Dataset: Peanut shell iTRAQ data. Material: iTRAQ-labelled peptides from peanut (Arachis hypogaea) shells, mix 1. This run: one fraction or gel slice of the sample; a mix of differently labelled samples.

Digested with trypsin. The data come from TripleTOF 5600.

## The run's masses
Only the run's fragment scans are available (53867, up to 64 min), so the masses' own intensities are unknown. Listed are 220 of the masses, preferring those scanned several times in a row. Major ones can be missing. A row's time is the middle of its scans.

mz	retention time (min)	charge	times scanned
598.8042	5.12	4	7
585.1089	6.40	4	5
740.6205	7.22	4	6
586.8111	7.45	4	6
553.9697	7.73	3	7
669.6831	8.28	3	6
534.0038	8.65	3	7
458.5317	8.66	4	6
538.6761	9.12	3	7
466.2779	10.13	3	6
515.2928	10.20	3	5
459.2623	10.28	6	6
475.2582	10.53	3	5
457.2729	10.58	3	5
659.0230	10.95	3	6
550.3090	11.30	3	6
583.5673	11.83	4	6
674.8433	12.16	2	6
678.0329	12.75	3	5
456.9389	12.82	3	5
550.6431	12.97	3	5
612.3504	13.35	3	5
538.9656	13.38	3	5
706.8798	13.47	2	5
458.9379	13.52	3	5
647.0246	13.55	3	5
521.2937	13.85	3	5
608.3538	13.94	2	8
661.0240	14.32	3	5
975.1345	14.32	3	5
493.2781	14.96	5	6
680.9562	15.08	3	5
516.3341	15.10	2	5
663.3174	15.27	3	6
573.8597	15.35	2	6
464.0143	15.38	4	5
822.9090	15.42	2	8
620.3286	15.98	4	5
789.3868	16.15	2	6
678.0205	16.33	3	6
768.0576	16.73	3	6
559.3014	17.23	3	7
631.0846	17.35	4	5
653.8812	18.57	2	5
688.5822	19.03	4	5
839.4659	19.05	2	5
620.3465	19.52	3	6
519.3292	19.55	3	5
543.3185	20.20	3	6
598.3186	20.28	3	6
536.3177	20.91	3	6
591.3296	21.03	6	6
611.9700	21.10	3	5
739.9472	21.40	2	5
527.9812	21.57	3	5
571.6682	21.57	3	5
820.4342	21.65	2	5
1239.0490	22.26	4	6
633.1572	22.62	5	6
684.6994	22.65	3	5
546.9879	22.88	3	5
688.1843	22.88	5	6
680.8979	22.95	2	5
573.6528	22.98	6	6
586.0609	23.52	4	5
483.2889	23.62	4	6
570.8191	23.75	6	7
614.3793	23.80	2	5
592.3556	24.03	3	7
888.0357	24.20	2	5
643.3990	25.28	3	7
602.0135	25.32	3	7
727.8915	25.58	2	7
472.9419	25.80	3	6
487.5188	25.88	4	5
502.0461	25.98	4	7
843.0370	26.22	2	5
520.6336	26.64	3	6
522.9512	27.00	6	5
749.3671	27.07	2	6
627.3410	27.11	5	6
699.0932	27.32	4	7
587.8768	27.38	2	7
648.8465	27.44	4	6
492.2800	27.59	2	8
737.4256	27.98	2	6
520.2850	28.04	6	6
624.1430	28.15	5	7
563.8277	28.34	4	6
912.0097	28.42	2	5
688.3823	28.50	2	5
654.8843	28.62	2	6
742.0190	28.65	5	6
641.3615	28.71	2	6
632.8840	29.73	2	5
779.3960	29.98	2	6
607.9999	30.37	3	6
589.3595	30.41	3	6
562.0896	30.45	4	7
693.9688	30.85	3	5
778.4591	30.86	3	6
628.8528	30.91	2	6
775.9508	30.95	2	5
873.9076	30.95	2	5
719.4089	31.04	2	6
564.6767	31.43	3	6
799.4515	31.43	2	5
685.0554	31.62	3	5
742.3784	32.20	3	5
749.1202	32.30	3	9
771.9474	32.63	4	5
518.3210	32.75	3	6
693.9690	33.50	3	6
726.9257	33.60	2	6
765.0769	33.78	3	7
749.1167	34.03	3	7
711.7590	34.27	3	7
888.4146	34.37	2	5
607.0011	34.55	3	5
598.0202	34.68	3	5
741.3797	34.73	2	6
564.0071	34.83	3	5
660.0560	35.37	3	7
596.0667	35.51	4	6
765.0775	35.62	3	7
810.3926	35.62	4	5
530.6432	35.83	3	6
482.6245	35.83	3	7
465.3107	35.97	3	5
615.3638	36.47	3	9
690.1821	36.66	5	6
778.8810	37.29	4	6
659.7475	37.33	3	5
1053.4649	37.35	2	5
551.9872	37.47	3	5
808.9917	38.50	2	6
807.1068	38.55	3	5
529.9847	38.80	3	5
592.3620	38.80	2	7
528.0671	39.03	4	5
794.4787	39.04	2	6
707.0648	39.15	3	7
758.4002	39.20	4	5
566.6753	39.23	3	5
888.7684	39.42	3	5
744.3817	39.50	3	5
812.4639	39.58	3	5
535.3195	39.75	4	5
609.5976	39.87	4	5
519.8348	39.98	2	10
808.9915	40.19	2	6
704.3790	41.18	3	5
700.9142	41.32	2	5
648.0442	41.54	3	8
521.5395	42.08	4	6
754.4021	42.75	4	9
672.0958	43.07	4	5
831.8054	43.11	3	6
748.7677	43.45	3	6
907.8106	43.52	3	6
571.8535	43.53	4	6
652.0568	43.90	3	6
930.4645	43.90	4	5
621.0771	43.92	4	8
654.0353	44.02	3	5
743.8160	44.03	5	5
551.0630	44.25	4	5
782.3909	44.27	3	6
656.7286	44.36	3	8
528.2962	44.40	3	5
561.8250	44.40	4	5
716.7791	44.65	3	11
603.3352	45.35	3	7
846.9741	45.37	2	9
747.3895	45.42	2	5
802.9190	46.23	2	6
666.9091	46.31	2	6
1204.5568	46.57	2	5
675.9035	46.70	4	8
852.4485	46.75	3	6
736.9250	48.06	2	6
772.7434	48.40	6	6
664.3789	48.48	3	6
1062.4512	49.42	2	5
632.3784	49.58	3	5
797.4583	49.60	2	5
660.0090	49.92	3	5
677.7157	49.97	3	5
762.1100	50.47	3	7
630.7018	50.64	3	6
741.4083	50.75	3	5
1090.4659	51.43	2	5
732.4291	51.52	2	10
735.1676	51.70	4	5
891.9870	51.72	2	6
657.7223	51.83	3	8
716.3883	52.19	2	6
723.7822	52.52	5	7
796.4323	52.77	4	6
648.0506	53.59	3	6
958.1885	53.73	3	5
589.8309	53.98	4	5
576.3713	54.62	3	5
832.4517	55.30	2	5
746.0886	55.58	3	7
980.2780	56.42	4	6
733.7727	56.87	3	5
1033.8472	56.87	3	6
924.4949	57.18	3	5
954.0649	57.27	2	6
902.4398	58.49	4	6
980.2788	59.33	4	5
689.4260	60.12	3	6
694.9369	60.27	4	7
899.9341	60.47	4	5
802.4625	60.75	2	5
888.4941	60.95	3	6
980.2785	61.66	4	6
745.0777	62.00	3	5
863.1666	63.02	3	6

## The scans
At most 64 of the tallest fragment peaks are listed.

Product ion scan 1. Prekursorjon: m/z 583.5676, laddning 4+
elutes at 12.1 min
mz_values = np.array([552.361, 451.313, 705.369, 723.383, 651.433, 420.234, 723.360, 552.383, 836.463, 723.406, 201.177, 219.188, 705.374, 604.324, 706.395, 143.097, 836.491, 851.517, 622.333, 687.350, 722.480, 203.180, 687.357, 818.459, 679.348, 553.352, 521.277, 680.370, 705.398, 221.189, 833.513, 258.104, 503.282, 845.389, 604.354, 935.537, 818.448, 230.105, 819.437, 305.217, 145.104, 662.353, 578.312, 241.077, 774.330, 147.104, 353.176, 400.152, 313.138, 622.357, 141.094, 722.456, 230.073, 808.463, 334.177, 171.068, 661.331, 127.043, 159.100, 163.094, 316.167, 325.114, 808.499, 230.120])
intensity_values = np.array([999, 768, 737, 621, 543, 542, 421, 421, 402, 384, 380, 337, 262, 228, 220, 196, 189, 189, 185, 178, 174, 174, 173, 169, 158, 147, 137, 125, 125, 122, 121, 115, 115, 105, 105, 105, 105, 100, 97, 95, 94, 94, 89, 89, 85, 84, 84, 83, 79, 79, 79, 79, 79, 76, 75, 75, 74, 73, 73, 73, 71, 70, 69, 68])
Matched peaks:
552.361	y2
451.313	y1
723.383	b4
651.433	y3
420.234	b1
836.463	b5
705.374	b4-18
604.324	b3-18
851.517	y5
622.333	b3
722.480	y4
818.459	b5-18
521.277	b2
833.513	y5-18
503.282	b2-18
935.537	b6
Match: [iTRAQ8plex]-DTTTIVGDGSTQEAVTK[iTRAQ8plex]
P(correct): 99%

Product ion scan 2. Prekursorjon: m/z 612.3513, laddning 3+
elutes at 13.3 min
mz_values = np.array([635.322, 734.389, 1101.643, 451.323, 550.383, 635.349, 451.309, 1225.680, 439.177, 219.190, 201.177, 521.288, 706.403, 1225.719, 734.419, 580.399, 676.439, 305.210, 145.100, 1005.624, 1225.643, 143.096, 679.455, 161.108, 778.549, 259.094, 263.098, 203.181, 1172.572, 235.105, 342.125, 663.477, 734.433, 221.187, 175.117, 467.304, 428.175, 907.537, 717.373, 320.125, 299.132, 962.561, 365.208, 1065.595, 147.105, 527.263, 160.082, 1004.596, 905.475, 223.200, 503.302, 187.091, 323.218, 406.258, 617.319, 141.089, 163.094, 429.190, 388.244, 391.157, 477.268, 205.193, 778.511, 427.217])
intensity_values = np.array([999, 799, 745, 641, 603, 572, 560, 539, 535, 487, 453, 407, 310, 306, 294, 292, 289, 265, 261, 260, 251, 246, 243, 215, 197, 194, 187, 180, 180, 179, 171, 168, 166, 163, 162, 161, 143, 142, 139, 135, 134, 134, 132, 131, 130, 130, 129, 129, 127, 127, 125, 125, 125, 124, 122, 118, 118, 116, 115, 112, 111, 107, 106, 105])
Matched peaks:
635.322	b3
734.389	b4
1101.643	y7
451.323	y1
550.383	y2
521.288	b2
706.403	y10-18^2
305.210	intact tag
1172.572	b8
663.477	y3
907.537	y5
717.373	b4-17
1004.596	y6
406.258	b1
617.319	b3-18
477.268	y10^3
778.511	y4
Match: [iTRAQ8plex]-TDNVPPEDIVK[iTRAQ8plex]
P(correct): 99%

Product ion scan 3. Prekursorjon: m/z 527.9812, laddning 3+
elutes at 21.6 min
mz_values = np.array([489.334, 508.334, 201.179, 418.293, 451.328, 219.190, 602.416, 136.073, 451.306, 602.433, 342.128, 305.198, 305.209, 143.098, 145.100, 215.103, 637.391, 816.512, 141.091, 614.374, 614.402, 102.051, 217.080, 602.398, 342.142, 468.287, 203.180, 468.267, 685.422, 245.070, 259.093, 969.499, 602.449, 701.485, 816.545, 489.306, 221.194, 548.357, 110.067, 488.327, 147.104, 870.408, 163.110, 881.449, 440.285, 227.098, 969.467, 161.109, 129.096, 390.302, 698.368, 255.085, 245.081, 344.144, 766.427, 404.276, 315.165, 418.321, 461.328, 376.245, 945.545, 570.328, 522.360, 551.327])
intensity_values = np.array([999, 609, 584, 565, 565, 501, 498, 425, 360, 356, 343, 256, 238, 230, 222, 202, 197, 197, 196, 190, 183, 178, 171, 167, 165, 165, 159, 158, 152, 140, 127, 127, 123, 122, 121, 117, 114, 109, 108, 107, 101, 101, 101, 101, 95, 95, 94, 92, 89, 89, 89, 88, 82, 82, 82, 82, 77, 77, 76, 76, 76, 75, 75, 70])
Matched peaks:
489.334	b2
508.334	y2
418.293	b1
602.416	b3
305.209	intact tag
637.391	y3
816.512	b5
701.485	b4
881.449	y5
390.302	a1
344.144	internal VDE
766.427	y4
945.545	b6
Match: [iTRAQ8plex]-LAIVDEEGK[iTRAQ8plex]
P(correct): 99%

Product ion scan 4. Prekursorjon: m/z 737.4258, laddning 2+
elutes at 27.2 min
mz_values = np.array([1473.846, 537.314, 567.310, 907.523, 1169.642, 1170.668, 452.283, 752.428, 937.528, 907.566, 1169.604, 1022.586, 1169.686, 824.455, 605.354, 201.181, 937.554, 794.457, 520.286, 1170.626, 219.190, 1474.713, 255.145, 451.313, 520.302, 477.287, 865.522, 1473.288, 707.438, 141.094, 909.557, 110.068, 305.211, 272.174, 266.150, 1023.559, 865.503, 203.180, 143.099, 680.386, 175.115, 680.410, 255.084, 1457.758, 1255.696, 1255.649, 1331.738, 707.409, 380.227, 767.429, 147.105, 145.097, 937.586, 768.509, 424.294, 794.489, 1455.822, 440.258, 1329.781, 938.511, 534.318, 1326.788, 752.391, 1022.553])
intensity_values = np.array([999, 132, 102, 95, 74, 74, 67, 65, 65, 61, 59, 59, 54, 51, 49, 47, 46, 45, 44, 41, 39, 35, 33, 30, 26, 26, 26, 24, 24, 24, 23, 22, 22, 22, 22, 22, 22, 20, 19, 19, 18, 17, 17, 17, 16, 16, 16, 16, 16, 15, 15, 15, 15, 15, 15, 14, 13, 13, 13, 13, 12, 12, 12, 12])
Matched peaks:
1473.846	precursor
537.314	y5
567.310	b2
907.523	y9
452.283	b1
937.528	b6
824.455	b5
794.457	y8
520.286	y5-17
255.145	y2-17
305.211	intact tag
272.174	y2
266.150	internal PPA
680.386	b3
707.409	y7
767.429	b4
424.294	a1
440.258	y4
1022.553	y10
Match: [iTRAQ8plex]-FDLSGIPPAPR
P(correct): 99%

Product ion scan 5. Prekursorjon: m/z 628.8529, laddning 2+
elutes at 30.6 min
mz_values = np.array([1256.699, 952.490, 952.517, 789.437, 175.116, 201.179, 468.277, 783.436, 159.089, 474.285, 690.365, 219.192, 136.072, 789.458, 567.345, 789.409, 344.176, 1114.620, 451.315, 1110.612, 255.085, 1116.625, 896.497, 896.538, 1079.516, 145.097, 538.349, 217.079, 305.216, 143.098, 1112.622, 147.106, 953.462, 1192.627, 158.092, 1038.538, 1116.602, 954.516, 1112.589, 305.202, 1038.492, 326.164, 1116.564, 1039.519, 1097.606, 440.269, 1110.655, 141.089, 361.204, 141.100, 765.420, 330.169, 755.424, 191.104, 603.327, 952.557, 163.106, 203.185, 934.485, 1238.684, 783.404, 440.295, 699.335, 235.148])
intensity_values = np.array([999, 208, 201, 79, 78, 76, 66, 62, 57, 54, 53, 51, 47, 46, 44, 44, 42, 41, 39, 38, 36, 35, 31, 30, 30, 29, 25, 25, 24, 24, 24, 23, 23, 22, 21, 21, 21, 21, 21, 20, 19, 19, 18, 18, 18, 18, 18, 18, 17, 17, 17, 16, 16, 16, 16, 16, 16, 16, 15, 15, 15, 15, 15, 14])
Matched peaks:
1256.699	precursor
789.437	y6
175.116	y1
468.277	b1
159.089	immonium W
474.285	y3
690.365	y5
567.345	b2
344.176	y2-17
896.497	b5
305.216	intact tag
158.092	y1-17
361.204	y2
765.420	b4-18
755.424	a4
603.327	y4
783.404	b4
Match: [iTRAQ8plex]-YVSELWR
P(correct): 99%

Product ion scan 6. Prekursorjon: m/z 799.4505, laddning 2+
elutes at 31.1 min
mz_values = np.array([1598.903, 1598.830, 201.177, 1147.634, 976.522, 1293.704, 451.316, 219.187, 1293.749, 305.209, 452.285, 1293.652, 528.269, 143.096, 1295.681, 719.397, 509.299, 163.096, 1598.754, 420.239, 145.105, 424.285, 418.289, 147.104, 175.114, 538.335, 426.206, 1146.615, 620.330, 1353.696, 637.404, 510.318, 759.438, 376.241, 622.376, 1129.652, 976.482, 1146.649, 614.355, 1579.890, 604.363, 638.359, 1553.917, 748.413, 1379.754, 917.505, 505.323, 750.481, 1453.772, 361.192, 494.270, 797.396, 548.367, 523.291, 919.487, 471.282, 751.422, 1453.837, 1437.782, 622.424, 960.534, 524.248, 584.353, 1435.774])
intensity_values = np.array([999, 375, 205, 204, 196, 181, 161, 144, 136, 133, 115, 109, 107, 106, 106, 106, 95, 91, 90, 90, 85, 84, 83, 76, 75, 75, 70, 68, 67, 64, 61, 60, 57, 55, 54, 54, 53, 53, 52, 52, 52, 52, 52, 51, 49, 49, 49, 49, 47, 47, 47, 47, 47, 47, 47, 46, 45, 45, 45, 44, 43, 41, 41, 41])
Matched peaks:
976.522	y10
452.285	b1
719.397	y7
509.299	b2
424.285	a1
1146.615	y12
620.330	y6
622.376	b3
919.487	y9
960.534	b7-18
Match: [iTRAQ8plex]-FGLGAEVGISTSR
P(correct): 90%

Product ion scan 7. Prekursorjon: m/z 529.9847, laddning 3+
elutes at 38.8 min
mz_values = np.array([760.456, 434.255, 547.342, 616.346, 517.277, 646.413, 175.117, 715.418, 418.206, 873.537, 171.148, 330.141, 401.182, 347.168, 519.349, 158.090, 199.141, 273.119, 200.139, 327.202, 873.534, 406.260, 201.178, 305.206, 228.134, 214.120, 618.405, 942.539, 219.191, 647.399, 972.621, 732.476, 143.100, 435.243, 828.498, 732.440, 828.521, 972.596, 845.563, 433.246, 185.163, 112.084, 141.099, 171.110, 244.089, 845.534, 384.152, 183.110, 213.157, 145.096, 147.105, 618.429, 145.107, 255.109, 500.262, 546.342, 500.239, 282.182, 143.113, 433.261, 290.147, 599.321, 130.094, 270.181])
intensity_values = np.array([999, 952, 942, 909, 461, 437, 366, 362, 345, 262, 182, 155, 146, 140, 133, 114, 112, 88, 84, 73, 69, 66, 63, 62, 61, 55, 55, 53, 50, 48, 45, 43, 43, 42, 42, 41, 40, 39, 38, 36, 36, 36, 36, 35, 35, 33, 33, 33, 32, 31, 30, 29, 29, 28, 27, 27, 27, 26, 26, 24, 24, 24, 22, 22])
Matched peaks:
760.456	b4
434.255	b1
547.342	b2
616.346	y6
517.277	y5
646.413	b3
175.117	y1
715.418	y7
418.206	y4
330.141	y3-17
401.182	y4-17
347.168	y3
519.349	a2
158.090	y1-17
273.119	y2-17
200.139	internal NL-28
327.202	internal LVN
873.534	b5
406.260	a1
228.134	internal NL
214.120	internal VN
618.405	a3
942.539	y9
828.498	y8
972.596	b6
500.239	y5-17
290.147	y2
599.321	y6-17
270.181	internal VVA
Match: [iTRAQ8plex]-ELVNLVVVAGDR
P(correct): 99%

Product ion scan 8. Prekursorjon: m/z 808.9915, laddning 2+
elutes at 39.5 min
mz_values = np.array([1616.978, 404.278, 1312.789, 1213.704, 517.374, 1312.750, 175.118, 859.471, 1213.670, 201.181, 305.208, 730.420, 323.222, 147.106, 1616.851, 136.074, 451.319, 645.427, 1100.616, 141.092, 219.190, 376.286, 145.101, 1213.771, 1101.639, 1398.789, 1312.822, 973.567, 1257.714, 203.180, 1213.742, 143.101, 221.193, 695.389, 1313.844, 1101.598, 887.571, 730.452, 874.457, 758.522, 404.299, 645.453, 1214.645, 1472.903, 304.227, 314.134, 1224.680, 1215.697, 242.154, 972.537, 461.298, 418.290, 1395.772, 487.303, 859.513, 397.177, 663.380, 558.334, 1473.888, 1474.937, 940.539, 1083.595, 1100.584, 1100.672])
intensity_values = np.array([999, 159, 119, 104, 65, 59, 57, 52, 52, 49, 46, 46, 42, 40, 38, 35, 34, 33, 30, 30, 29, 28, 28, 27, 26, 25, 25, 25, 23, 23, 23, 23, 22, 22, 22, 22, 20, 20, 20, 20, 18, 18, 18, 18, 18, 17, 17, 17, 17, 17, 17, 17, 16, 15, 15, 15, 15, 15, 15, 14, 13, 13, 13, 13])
Matched peaks:
1616.978	precursor
404.278	b1
1213.704	y12
517.374	b2
1312.750	b11-17
175.118	y1
859.471	y9
730.420	y8
645.427	b3
1100.616	y11
376.286	a1
887.571	b5
758.522	b4
972.537	y10
487.303	y5
558.334	y6
1083.595	y11-17
Match: [iTRAQ8plex]-VLQLETAAGAAIR
P(correct): 99%

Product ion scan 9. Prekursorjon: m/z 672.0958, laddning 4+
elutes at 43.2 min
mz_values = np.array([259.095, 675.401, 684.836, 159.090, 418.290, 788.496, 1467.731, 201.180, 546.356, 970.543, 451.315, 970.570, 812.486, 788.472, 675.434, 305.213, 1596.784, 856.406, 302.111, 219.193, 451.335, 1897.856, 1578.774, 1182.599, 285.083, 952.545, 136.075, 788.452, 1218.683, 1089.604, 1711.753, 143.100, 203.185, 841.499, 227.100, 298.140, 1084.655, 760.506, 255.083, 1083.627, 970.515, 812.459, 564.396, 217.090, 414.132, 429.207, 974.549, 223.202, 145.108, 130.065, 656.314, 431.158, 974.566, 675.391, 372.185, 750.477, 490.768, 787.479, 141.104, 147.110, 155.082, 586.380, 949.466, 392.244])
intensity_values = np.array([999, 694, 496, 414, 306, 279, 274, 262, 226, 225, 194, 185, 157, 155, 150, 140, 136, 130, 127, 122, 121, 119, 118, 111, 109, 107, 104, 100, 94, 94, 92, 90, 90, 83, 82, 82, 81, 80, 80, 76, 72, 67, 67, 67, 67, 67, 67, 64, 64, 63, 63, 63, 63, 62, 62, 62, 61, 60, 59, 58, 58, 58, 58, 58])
Matched peaks:
259.095	internal EE
675.401	b3
684.836	y9^2
159.090	immonium W
418.290	b1
1467.731	y10
546.356	b2
451.315	y1
788.472	b4
305.213	intact tag
1596.784	y11
856.406	y12^2
1897.856	y13
1578.774	y11-18
1182.599	y7
1089.604	b6
656.314	y8^2
431.158	internal WDE
974.566	b5
490.768	y5^2
Match: [iTRAQ8plex]-LQEIWDEVGESDEERDK[iTRAQ8plex]
P(correct): 99%

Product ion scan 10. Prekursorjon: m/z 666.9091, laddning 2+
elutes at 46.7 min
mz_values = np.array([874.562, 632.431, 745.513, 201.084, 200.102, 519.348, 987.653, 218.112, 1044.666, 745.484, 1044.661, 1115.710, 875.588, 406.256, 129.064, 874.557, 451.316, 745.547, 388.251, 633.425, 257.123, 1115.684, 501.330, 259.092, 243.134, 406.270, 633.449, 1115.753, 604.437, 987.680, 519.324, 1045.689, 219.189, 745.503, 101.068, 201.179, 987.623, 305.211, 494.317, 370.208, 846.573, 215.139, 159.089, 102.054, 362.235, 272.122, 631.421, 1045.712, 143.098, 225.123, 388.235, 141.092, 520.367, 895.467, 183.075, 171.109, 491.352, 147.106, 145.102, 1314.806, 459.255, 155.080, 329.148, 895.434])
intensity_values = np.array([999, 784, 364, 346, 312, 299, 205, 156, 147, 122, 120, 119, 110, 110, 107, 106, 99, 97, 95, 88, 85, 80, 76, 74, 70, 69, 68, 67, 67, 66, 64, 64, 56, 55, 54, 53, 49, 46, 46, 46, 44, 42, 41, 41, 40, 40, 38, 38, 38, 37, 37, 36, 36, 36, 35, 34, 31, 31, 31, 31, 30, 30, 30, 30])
Matched peaks:
632.431	b3
745.513	b4
201.084	y2-17
200.102	y2-18
519.348	b2
987.653	b6
218.112	y2
1044.661	b7
1115.710	b8
406.256	b1
874.557	b5
257.123	internal GAQ
501.330	b2-18
243.134	internal LE
604.437	a3
305.211	intact tag
370.208	internal LGAQ
215.139	internal LE-28
102.054	immonium E
272.122	y3-17
225.123	internal LE-18
491.352	a2
459.255	y5
329.148	y4-17
Match: [iTRAQ8plex]-TLLLELGAQA
P(correct): 99%

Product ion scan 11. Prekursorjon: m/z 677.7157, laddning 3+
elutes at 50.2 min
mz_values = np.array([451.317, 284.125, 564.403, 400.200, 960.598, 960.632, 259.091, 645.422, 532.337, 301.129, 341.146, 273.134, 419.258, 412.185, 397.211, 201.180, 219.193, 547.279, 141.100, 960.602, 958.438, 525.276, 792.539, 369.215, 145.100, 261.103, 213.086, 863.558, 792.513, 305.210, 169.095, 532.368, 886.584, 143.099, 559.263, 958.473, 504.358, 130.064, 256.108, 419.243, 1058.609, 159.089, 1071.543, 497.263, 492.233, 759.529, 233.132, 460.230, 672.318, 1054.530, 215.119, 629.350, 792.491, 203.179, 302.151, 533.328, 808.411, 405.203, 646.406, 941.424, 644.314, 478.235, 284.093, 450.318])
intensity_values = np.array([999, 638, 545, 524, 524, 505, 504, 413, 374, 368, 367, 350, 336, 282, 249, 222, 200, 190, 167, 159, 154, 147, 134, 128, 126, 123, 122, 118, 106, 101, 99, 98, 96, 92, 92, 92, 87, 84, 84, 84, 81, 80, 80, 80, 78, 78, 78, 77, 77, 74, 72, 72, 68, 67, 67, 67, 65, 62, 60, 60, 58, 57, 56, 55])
Matched peaks:
451.317	y1
284.125	internal PAD
564.403	y2
400.200	b3
301.129	b2
341.146	internal PDQ
273.134	a2
412.185	internal PDQA
960.602	y6
958.438	b8
863.558	y5
792.513	y4
305.210	intact tag
159.089	immonium W
1071.543	b9
941.424	b8-17
644.314	b5
Match: NWVFPDQALPADLIK[iTRAQ8plex]
P(correct): 99%

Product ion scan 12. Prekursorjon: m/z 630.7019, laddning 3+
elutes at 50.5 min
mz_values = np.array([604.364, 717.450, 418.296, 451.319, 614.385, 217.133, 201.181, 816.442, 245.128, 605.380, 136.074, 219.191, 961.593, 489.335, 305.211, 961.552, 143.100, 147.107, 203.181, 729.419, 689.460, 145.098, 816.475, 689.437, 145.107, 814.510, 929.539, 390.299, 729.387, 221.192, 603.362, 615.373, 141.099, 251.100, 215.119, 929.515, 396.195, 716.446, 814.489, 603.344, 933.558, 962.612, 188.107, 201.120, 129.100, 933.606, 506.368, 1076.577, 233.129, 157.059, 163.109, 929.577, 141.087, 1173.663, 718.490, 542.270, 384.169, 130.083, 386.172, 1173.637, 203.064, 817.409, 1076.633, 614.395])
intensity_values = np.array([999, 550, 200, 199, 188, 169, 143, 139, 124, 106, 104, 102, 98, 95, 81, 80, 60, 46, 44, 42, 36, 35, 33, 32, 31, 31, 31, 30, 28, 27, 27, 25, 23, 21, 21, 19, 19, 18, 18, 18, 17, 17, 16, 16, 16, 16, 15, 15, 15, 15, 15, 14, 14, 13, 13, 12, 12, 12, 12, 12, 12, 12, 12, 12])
Matched peaks:
604.364	b3
717.450	b4
418.296	b1
451.319	y1
614.385	y2
217.133	internal PF-28
816.442	y4
245.128	internal PF
136.074	immonium Y
489.335	b2
305.211	intact tag
961.552	b6
729.419	y3
390.299	a1
929.515	y5
814.489	b5
1076.577	y6
1173.637	y7
203.064	internal SD
Match: [iTRAQ8plex]-IADIPFLSDYK[iTRAQ8plex]
P(correct): 99%

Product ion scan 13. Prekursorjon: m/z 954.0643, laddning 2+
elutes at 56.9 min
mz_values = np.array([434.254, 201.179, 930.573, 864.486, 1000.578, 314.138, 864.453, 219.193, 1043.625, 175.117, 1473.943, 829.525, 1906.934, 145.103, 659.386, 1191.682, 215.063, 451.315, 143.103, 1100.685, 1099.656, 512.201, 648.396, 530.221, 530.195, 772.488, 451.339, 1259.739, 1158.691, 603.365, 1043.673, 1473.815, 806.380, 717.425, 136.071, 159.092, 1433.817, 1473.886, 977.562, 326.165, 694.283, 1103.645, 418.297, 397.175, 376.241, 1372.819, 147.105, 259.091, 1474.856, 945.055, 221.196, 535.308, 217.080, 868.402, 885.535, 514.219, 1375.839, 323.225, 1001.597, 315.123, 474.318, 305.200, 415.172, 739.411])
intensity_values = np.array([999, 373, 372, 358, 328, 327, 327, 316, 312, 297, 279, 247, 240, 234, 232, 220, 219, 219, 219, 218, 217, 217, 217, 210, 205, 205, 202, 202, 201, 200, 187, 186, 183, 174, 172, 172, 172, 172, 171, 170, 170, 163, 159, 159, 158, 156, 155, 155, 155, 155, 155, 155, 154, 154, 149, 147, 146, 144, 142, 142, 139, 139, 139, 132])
Matched peaks:
434.254	b1
930.573	y8
864.453	b5
175.117	y1
829.525	y7
1191.682	b8
648.396	b3
1259.739	y11
1158.691	y10
1043.673	y9
1433.817	b10
1473.886	y13
977.562	b6
1372.819	y12
945.055	precursor-18^2
535.308	b2
474.318	y4
Match: [iTRAQ8plex]-ETLTDLTIIEVLSR
P(correct): 99%

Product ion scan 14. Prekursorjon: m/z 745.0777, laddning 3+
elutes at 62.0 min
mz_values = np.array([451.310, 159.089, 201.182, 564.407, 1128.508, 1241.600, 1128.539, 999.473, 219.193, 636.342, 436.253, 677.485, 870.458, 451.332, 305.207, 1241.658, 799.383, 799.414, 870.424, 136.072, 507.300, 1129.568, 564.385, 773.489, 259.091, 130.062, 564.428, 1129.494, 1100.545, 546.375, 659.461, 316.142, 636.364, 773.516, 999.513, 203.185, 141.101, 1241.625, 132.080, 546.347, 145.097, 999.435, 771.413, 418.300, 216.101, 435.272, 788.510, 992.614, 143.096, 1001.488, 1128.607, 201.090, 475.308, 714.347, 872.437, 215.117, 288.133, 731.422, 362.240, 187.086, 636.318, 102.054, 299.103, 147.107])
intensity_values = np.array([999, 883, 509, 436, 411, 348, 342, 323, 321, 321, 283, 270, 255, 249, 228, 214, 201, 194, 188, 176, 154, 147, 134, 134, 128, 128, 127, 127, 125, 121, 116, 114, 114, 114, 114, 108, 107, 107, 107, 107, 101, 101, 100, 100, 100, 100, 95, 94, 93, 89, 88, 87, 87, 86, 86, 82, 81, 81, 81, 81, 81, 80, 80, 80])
Matched peaks:
451.310	y1
159.089	immonium W
564.407	y2
1128.508	b7
1241.600	b8
999.473	b6
636.342	b3
436.253	b1
677.485	y3
799.383	b4
870.424	b5
507.300	b2
259.091	internal EE
788.510	y4-18
992.614	y5
102.054	immonium E
Match: [iTRAQ8plex]-MAEYAEELWELLK[iTRAQ8plex]
P(correct): 99%

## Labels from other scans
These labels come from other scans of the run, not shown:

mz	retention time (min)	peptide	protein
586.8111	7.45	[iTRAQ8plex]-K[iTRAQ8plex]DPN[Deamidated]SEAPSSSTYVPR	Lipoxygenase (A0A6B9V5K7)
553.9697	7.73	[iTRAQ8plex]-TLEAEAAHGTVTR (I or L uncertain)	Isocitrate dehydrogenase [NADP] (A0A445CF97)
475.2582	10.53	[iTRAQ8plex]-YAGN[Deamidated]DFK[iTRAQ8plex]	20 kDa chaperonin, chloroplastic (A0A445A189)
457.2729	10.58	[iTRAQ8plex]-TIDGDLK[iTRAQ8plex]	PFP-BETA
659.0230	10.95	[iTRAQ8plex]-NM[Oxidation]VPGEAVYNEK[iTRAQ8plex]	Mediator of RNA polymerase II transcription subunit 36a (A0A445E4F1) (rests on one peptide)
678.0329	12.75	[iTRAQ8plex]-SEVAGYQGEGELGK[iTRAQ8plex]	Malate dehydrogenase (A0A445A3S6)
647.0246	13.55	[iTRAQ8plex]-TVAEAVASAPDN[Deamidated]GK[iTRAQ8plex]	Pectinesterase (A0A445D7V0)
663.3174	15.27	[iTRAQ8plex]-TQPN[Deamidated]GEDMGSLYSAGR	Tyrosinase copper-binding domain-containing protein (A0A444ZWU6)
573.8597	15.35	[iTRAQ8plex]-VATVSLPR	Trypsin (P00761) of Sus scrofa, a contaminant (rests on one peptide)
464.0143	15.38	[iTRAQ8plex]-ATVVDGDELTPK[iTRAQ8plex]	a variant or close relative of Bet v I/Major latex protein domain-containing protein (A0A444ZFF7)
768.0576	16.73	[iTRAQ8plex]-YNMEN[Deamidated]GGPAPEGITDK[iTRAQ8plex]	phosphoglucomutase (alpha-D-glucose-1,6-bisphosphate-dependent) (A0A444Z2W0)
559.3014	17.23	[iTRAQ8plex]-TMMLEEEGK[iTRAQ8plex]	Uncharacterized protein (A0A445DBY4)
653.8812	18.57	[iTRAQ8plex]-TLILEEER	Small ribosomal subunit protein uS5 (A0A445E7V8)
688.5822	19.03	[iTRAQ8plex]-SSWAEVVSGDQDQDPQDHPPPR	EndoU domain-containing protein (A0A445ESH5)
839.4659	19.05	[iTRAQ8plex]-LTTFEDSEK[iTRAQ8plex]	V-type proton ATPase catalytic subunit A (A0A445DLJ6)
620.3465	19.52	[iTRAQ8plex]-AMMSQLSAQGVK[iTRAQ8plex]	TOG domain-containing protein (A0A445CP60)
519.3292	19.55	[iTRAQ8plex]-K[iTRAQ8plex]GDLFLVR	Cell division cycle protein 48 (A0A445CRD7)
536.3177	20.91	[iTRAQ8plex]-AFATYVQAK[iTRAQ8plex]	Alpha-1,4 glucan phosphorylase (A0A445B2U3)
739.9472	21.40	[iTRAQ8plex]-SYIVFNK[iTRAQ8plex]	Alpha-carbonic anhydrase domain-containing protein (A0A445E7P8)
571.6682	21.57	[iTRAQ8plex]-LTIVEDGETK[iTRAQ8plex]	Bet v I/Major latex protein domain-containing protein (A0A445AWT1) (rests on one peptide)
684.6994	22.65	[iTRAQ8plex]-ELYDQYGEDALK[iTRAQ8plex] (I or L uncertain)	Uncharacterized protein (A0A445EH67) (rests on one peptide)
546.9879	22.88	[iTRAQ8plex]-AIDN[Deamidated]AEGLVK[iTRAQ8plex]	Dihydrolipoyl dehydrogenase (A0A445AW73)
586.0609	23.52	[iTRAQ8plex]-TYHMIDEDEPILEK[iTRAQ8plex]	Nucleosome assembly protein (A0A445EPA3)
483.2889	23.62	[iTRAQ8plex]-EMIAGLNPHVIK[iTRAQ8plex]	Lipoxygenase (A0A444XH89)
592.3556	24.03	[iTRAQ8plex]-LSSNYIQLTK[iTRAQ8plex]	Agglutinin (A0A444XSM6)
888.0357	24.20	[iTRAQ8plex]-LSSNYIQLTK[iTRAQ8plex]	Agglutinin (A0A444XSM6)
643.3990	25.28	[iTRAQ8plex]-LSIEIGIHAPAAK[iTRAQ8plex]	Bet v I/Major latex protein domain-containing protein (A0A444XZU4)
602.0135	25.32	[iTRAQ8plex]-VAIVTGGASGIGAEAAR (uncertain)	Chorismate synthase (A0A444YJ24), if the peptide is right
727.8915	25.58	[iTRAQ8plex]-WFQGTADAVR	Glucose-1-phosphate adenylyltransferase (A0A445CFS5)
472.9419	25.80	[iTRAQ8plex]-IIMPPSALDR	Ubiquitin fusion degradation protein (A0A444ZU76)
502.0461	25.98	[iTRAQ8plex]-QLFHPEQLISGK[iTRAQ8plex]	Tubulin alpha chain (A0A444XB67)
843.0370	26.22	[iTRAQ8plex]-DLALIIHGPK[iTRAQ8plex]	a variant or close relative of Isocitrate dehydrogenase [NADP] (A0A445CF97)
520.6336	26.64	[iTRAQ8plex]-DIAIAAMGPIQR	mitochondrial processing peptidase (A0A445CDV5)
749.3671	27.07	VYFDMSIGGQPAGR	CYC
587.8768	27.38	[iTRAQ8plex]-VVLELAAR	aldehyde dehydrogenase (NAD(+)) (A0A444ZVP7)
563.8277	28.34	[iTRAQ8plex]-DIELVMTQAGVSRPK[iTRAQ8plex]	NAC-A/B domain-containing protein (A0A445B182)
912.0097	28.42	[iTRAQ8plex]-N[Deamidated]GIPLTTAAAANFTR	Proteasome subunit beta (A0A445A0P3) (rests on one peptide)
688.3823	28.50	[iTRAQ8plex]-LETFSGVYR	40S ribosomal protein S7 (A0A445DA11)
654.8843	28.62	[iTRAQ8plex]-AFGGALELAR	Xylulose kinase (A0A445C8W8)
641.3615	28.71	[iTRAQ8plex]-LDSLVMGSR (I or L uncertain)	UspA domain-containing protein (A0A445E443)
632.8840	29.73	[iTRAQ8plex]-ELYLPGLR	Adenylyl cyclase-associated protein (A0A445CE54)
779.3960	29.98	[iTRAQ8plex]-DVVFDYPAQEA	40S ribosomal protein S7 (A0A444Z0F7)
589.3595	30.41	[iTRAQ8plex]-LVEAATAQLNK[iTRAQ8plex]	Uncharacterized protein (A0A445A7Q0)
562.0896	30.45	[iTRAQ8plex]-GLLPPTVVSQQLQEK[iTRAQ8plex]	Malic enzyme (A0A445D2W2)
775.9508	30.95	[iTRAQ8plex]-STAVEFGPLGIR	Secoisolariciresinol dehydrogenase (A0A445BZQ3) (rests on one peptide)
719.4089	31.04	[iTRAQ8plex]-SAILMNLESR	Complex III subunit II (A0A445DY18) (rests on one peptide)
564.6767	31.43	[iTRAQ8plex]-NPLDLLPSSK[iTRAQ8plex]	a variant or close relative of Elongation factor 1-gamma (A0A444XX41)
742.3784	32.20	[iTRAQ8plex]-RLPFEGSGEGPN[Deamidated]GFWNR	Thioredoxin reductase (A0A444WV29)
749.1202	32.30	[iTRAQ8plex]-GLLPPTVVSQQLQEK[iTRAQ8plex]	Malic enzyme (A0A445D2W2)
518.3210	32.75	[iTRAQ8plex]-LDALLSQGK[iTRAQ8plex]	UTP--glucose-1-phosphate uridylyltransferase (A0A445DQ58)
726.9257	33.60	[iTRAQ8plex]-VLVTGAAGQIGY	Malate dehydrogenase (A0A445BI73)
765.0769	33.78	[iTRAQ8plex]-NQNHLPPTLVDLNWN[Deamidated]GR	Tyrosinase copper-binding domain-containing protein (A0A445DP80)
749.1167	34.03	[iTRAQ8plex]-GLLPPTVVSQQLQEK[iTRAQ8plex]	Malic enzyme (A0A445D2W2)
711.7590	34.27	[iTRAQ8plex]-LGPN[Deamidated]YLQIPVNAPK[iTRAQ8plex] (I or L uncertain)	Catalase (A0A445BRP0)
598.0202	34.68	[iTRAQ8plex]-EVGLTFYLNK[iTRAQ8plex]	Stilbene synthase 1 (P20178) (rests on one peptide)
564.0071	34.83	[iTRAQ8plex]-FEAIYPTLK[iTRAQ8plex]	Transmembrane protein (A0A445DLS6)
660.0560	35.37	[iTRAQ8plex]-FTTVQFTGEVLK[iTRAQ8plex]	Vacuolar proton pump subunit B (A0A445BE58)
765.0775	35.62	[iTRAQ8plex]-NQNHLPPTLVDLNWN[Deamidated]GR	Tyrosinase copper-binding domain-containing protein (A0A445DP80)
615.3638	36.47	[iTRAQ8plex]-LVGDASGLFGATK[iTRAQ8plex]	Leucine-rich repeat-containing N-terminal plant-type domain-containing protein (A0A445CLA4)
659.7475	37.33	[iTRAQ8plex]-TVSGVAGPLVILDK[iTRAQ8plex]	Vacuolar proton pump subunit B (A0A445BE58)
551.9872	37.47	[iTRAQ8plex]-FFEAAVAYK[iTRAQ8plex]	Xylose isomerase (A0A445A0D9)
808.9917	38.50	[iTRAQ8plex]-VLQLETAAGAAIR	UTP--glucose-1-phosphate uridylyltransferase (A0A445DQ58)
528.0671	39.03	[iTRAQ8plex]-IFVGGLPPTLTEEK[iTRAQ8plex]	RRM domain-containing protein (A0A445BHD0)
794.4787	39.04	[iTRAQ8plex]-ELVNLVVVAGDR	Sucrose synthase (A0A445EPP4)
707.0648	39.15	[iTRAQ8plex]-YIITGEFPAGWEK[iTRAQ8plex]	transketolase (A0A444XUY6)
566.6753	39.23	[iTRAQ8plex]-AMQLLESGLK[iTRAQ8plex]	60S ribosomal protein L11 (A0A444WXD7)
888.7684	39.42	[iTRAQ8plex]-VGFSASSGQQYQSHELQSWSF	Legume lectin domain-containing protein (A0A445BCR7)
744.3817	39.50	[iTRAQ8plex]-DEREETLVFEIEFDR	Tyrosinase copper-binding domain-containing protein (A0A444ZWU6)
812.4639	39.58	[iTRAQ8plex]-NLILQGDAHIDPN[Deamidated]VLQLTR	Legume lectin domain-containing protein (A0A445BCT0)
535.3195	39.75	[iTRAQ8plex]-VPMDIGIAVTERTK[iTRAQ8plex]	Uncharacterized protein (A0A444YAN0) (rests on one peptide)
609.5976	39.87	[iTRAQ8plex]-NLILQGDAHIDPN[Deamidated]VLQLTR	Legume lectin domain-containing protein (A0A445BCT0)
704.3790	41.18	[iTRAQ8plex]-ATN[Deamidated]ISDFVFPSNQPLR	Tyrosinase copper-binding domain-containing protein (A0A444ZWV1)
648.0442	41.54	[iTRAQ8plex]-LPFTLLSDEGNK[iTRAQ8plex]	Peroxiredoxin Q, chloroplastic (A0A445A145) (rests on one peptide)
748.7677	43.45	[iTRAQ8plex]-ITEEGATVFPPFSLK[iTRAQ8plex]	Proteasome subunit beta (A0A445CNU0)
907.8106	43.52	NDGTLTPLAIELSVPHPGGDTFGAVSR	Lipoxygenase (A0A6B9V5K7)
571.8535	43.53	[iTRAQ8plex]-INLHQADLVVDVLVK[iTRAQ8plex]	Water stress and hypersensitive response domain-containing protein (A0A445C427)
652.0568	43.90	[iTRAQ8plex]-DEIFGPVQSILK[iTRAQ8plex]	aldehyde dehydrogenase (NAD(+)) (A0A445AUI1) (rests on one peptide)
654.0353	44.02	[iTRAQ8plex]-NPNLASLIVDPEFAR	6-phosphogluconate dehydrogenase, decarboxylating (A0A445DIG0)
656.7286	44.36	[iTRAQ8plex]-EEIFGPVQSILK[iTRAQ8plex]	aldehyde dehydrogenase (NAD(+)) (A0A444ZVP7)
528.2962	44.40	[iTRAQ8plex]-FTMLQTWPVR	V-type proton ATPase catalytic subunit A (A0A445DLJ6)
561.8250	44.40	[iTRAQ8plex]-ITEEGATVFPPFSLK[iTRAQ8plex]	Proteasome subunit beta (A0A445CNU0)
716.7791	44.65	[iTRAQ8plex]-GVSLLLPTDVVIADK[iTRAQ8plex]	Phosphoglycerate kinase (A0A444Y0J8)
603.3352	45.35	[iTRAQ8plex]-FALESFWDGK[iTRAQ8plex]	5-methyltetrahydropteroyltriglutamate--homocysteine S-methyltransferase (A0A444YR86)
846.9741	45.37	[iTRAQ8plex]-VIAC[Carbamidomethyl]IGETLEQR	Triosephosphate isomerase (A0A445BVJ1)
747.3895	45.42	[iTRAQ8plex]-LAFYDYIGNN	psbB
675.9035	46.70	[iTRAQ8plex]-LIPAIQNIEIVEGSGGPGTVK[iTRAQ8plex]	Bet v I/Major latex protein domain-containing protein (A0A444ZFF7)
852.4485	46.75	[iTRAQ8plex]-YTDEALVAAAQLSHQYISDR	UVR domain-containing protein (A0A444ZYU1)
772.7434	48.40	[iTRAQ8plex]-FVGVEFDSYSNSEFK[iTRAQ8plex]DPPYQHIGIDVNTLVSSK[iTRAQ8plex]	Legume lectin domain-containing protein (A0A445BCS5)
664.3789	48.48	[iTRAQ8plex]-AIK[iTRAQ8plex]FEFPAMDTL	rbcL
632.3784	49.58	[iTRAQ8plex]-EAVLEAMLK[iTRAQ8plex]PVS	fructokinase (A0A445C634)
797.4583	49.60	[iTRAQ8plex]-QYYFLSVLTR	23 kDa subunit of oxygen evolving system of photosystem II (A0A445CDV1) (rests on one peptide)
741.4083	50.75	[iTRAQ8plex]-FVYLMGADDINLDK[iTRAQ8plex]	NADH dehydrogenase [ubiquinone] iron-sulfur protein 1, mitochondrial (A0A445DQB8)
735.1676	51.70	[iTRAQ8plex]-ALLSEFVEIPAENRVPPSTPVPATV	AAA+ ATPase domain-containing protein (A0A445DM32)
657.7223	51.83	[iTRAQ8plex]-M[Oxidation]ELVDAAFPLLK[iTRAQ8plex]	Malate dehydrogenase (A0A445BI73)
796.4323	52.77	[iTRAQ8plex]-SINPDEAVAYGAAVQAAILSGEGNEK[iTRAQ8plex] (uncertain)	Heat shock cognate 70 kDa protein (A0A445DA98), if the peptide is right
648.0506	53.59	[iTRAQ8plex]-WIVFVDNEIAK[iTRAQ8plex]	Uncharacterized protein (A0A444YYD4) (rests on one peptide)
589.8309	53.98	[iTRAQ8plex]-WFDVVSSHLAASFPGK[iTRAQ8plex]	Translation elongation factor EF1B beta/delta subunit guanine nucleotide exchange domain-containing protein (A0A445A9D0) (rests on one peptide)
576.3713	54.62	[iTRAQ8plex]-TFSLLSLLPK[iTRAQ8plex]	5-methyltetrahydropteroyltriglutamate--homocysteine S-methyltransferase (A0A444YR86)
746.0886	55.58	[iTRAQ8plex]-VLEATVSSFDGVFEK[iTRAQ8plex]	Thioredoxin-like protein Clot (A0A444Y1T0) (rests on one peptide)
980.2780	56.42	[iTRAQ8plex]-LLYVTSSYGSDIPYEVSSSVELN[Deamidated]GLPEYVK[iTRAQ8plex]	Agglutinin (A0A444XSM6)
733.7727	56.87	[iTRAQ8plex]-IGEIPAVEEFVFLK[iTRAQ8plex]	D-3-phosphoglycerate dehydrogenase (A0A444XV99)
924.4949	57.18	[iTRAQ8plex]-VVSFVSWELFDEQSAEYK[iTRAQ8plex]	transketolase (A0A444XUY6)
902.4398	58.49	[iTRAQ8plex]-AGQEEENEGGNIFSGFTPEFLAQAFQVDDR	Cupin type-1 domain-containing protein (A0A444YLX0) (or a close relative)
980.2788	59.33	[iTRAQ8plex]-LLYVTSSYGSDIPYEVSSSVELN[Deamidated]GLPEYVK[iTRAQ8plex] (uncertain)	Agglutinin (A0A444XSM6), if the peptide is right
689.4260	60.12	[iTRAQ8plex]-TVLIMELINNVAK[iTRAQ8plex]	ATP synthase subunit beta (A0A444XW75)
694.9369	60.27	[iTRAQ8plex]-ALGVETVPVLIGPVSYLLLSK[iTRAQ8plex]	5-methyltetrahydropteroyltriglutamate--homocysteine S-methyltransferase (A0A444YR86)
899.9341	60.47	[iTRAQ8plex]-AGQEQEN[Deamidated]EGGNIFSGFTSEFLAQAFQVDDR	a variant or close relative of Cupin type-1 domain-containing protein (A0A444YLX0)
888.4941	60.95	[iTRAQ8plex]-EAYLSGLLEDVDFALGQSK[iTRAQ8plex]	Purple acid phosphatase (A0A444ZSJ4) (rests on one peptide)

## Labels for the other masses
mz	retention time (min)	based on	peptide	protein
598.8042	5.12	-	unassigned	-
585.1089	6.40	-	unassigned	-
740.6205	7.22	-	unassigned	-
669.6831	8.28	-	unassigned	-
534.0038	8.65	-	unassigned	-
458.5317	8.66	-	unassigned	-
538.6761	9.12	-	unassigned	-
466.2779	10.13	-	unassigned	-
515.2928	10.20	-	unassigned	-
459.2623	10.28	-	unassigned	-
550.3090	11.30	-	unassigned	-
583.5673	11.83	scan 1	[iTRAQ8plex]-DTTTIVGDGSTQEAVTK[iTRAQ8plex]	RuBisCO large subunit-binding protein subunit beta (A0A445CHI2)
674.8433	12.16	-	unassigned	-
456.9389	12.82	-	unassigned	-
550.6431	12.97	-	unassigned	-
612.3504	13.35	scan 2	[iTRAQ8plex]-TDNVPPEDIVK[iTRAQ8plex]	Ribulose bisphosphate carboxylase/oxygenase activase, chloroplastic (A0A444YCV9)
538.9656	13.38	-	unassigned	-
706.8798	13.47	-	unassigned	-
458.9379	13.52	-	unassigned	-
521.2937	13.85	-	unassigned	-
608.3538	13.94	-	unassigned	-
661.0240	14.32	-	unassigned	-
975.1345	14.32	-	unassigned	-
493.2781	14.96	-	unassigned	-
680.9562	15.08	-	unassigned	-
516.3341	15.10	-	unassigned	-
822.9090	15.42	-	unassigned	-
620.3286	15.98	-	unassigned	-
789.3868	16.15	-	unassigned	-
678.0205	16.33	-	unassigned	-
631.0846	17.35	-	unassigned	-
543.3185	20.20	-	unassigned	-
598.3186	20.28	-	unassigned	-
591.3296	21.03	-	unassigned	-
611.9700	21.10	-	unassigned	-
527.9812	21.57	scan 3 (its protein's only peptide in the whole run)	[iTRAQ8plex]-LAIVDEEGK[iTRAQ8plex]	Glycosyltransferase (A0A444WZ78) (rests on one peptide)
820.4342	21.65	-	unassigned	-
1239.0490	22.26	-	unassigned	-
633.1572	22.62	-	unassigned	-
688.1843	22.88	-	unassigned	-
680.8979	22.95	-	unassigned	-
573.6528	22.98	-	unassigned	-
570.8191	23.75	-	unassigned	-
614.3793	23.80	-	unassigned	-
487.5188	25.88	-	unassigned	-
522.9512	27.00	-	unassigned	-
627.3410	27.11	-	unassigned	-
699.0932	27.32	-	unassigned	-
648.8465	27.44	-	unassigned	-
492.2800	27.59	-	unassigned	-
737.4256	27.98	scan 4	[iTRAQ8plex]-FDLSGIPPAPR	Luminal-binding protein (A0A444ZZW8)
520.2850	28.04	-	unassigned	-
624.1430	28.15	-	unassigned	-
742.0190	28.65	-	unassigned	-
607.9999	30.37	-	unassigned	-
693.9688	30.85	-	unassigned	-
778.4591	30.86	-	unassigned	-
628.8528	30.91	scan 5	[iTRAQ8plex]-YVSELWR	Ribosomal protein L15 (A0A444Z8Q2)
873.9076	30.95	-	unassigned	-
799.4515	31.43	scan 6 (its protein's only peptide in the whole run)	[iTRAQ8plex]-FGLGAEVGISTSR	Delta-1-pyrroline-5-carboxylate synthase (A0A444ZNE3) (rests on one peptide)
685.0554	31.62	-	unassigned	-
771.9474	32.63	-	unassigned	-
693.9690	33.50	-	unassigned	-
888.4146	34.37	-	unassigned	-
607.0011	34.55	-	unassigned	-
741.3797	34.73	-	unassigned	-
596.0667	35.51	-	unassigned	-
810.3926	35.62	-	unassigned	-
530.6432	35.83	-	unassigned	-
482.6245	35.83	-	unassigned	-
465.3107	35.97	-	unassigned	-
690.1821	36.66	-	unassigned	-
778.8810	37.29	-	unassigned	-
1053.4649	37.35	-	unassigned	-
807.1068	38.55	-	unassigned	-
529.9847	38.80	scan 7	[iTRAQ8plex]-ELVNLVVVAGDR	Sucrose synthase (A0A445EPP4)
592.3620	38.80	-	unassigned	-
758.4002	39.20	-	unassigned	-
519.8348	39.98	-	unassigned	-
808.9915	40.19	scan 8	[iTRAQ8plex]-VLQLETAAGAAIR	UTP--glucose-1-phosphate uridylyltransferase (A0A445DQ58)
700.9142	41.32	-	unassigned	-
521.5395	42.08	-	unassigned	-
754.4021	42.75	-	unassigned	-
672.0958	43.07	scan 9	[iTRAQ8plex]-LQEIWDEVGESDEERDK[iTRAQ8plex]	65-kDa microtubule-associated protein (A0A445EWU8)
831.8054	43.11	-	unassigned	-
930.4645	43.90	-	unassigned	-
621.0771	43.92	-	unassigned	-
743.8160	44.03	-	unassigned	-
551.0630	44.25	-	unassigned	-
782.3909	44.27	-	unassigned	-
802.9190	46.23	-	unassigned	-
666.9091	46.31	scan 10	[iTRAQ8plex]-TLLLELGAQA	PFP-BETA
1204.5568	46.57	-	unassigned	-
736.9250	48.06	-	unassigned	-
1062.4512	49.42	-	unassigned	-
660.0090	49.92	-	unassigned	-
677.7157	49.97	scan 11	NWVFPDQALPADLIK[iTRAQ8plex]	Lipoxygenase (A0A6B9V5K7)
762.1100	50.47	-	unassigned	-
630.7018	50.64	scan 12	[iTRAQ8plex]-IADIPFLSDYK[iTRAQ8plex]	Calnexin homolog (A0A445DT61)
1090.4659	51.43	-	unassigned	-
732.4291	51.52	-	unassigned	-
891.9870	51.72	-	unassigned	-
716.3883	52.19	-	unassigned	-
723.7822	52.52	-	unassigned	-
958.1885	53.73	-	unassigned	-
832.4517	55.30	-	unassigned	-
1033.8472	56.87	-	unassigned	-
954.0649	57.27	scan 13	[iTRAQ8plex]-ETLTDLTIIEVLSR	Lipoxygenase (A0A444XH89)
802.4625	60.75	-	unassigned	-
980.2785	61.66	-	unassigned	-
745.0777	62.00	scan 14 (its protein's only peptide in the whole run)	[iTRAQ8plex]-MAEYAEELWELLK[iTRAQ8plex]	Ferredoxin--NADP reductase, chloroplastic (A0A445EUV7) (rests on one peptide)
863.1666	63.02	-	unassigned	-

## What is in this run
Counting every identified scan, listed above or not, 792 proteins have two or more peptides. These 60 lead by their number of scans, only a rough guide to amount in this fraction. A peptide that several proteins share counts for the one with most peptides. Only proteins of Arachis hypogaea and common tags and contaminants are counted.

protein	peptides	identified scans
Alpha-methyl-mannoside-specific lectin (Q70DJ5)	4	217
Heat shock cognate 70 kDa protein (Ahy_A04g017187, A0A445DA98)	24	108
Lipoxygenase (DS421_19g647410, A0A6B9V5K7)	16	89
ATP synthase subunit alpha (atp1, A0A8F2YUP9)	4	87
Vacuolar proton pump subunit B (Ahy_A09g041904, A0A445BE58)	10	81
Bet v I/Major latex protein domain-containing protein (Ahy_B04g070188, A0A444ZFF7)	7	74
Bet v I/Major latex protein domain-containing protein (Ahy_B08g090263, A0A444XZU4)	3	73
Elongation factor 1-alpha (Ahy_A09g041498, A0A445BD10)	5	65
Catalase (Ahy_A08g037744, A0A445BRP0)	12	61
Cupin type-1 domain-containing protein (Ahy_B06g081740, A0A444YLX0)	20	60
Legume lectin domain-containing protein (Ahy_A09g041451, A0A445BCT0)	9	60
5-methyltetrahydropteroyltriglutamate--homocysteine S-methyltransferase (Ahy_B06g084100, A0A444YR86)	15	57
Tubulin beta chain (Ahy_B06g079820, A0A444YG88)	12	57
ATP synthase subunit beta (Ahy_B09g099922, A0A444XW75)	11	55
Lipoxygenase (Ahy_B09g095845, A0A444XH89)	12	53
ATP synthase subunit beta, chloroplastic (atpB, A0A191UJ49)	11	50
Malic enzyme (Ahy_A05g023259, A0A445D2W2)	8	48
Glyceraldehyde-3-phosphate dehydrogenase (Ahy_B08g088981, A0A444XWG6)	11	45
Luminal-binding protein (Ahy_B03g064597, A0A444ZZW8)	6	41
Phospholipase D (plda2, Q2HWT8)	14	40
Malate dehydrogenase (Ahy_A09g043413, A0A445BI73)	10	40
V-type proton ATPase catalytic subunit A (Ahy_A04g021649, A0A445DLJ6)	10	39
mitochondrial processing peptidase (Ahy_A07g035393, A0A445CDV5)	8	38
D-3-phosphoglycerate dehydrogenase (Ahy_B09g099960, A0A444XV99)	9	37
Phosphoglycerate kinase (Ahy_B08g090732, A0A444Y0J8)	10	36
Tyrosinase copper-binding domain-containing protein (Ahy_B03g063269, A0A444ZWU6)	5	36
NAC-A/B domain-containing protein (Ahy_A10g046983, A0A445B182)	6	35
Legume lectin domain-containing protein (Ahy_A09g041438, A0A445BCR7)	15	33
Acidic endochitinase (DS421_19g668200, A0A6B9VCC1)	3	33
Malate dehydrogenase (Ahy_B03g066347, A0A445A3S6)	8	32
Adenosine kinase (Ahy_A02g005504, A0A445E7D6)	3	32
Alpha-1,4 glucan phosphorylase (Ahy_A10g047551, A0A445B2U3)	8	31
UTP--glucose-1-phosphate uridylyltransferase (Ahy_A03g011249, A0A445DQ58)	4	31
Ribulose bisphosphate carboxylase/oxygenase activase, chloroplastic (Ahy_B07g087748, A0A444YCV9)	10	30
Tyrosinase copper-binding domain-containing protein (Ahy_A03g010959, A0A445DP80)	3	30
Sucrose synthase (Ahy_A01g001757, A0A445EPP4)	14	29
Clathrin heavy chain (Ahy_B10g103140, A0A444X3L0)	11	28
aldehyde dehydrogenase (NAD(+)) (Ahy_B03g062736, A0A444ZVP7)	5	28
Agglutinin (Ahy_B09g099017, A0A444XSM6)	5	28
Fructose-bisphosphate aldolase (Ahy_A07g032979, T2B9M0)	4	28
Ribulose bisphosphate carboxylase large chain (rbcL, A0A191UJ50)	9	27
Uncharacterized protein (Ahy_A07g037359, A0A445CIH8)	8	27
Enoyl reductase (ER) domain-containing protein (Ahy_A06g029967, A0A445CUR8)	8	25
Uncharacterized protein (Ahy_B03g067675, A0A445A7Q0)	4	25
Peptidyl-prolyl cis-trans isomerase (CYC, G9HPX8)	3	25
Tr-type G domain-containing protein (Ahy_B08g091358, A0A444Y212)	9	24
Calreticulin (Ahy_A09g044816, A0A445BKU9)	7	24
Allergen Ara h 1, clone P17 (P43237)	6	24
33 kDa subunit of oxygen evolving system of photosystem II (Ahy_A01g004653, A0A445EWR5)	5	24
WIT1/2 N-terminal helical bundle domain-containing protein (Ahy_A03g016214, A0A445E2K3)	11	23
NADH dehydrogenase [ubiquinone] iron-sulfur protein 1, mitochondrial (Ahy_A03g011295, A0A445DQB8)	8	22
Calnexin homolog (Ahy_A03g012339, A0A445DT61)	8	22
transketolase (Ahy_B09g099515, A0A444XUY6)	4	22
fructokinase (Ahy_A08g039047, A0A445BV50)	5	21
Pectinesterase (Ahy_A05g025042, A0A445D7V0)	3	21
RuBisCO large subunit-binding protein subunit alpha (Ahy_A03g016918, A0A445E4X3)	6	19
Glutathione reductase (Ahy_A05g021745, A0A445CYF4)	5	19
Cell division cycle protein 48 (Ahy_A06g028577, A0A445CRD7)	9	18
Chaperonin CPN60-2 (Ahy_B09g098393, A0A444XRR8)	8	18
transketolase (Ahy_A02g006335, A0A445EA33)	7	18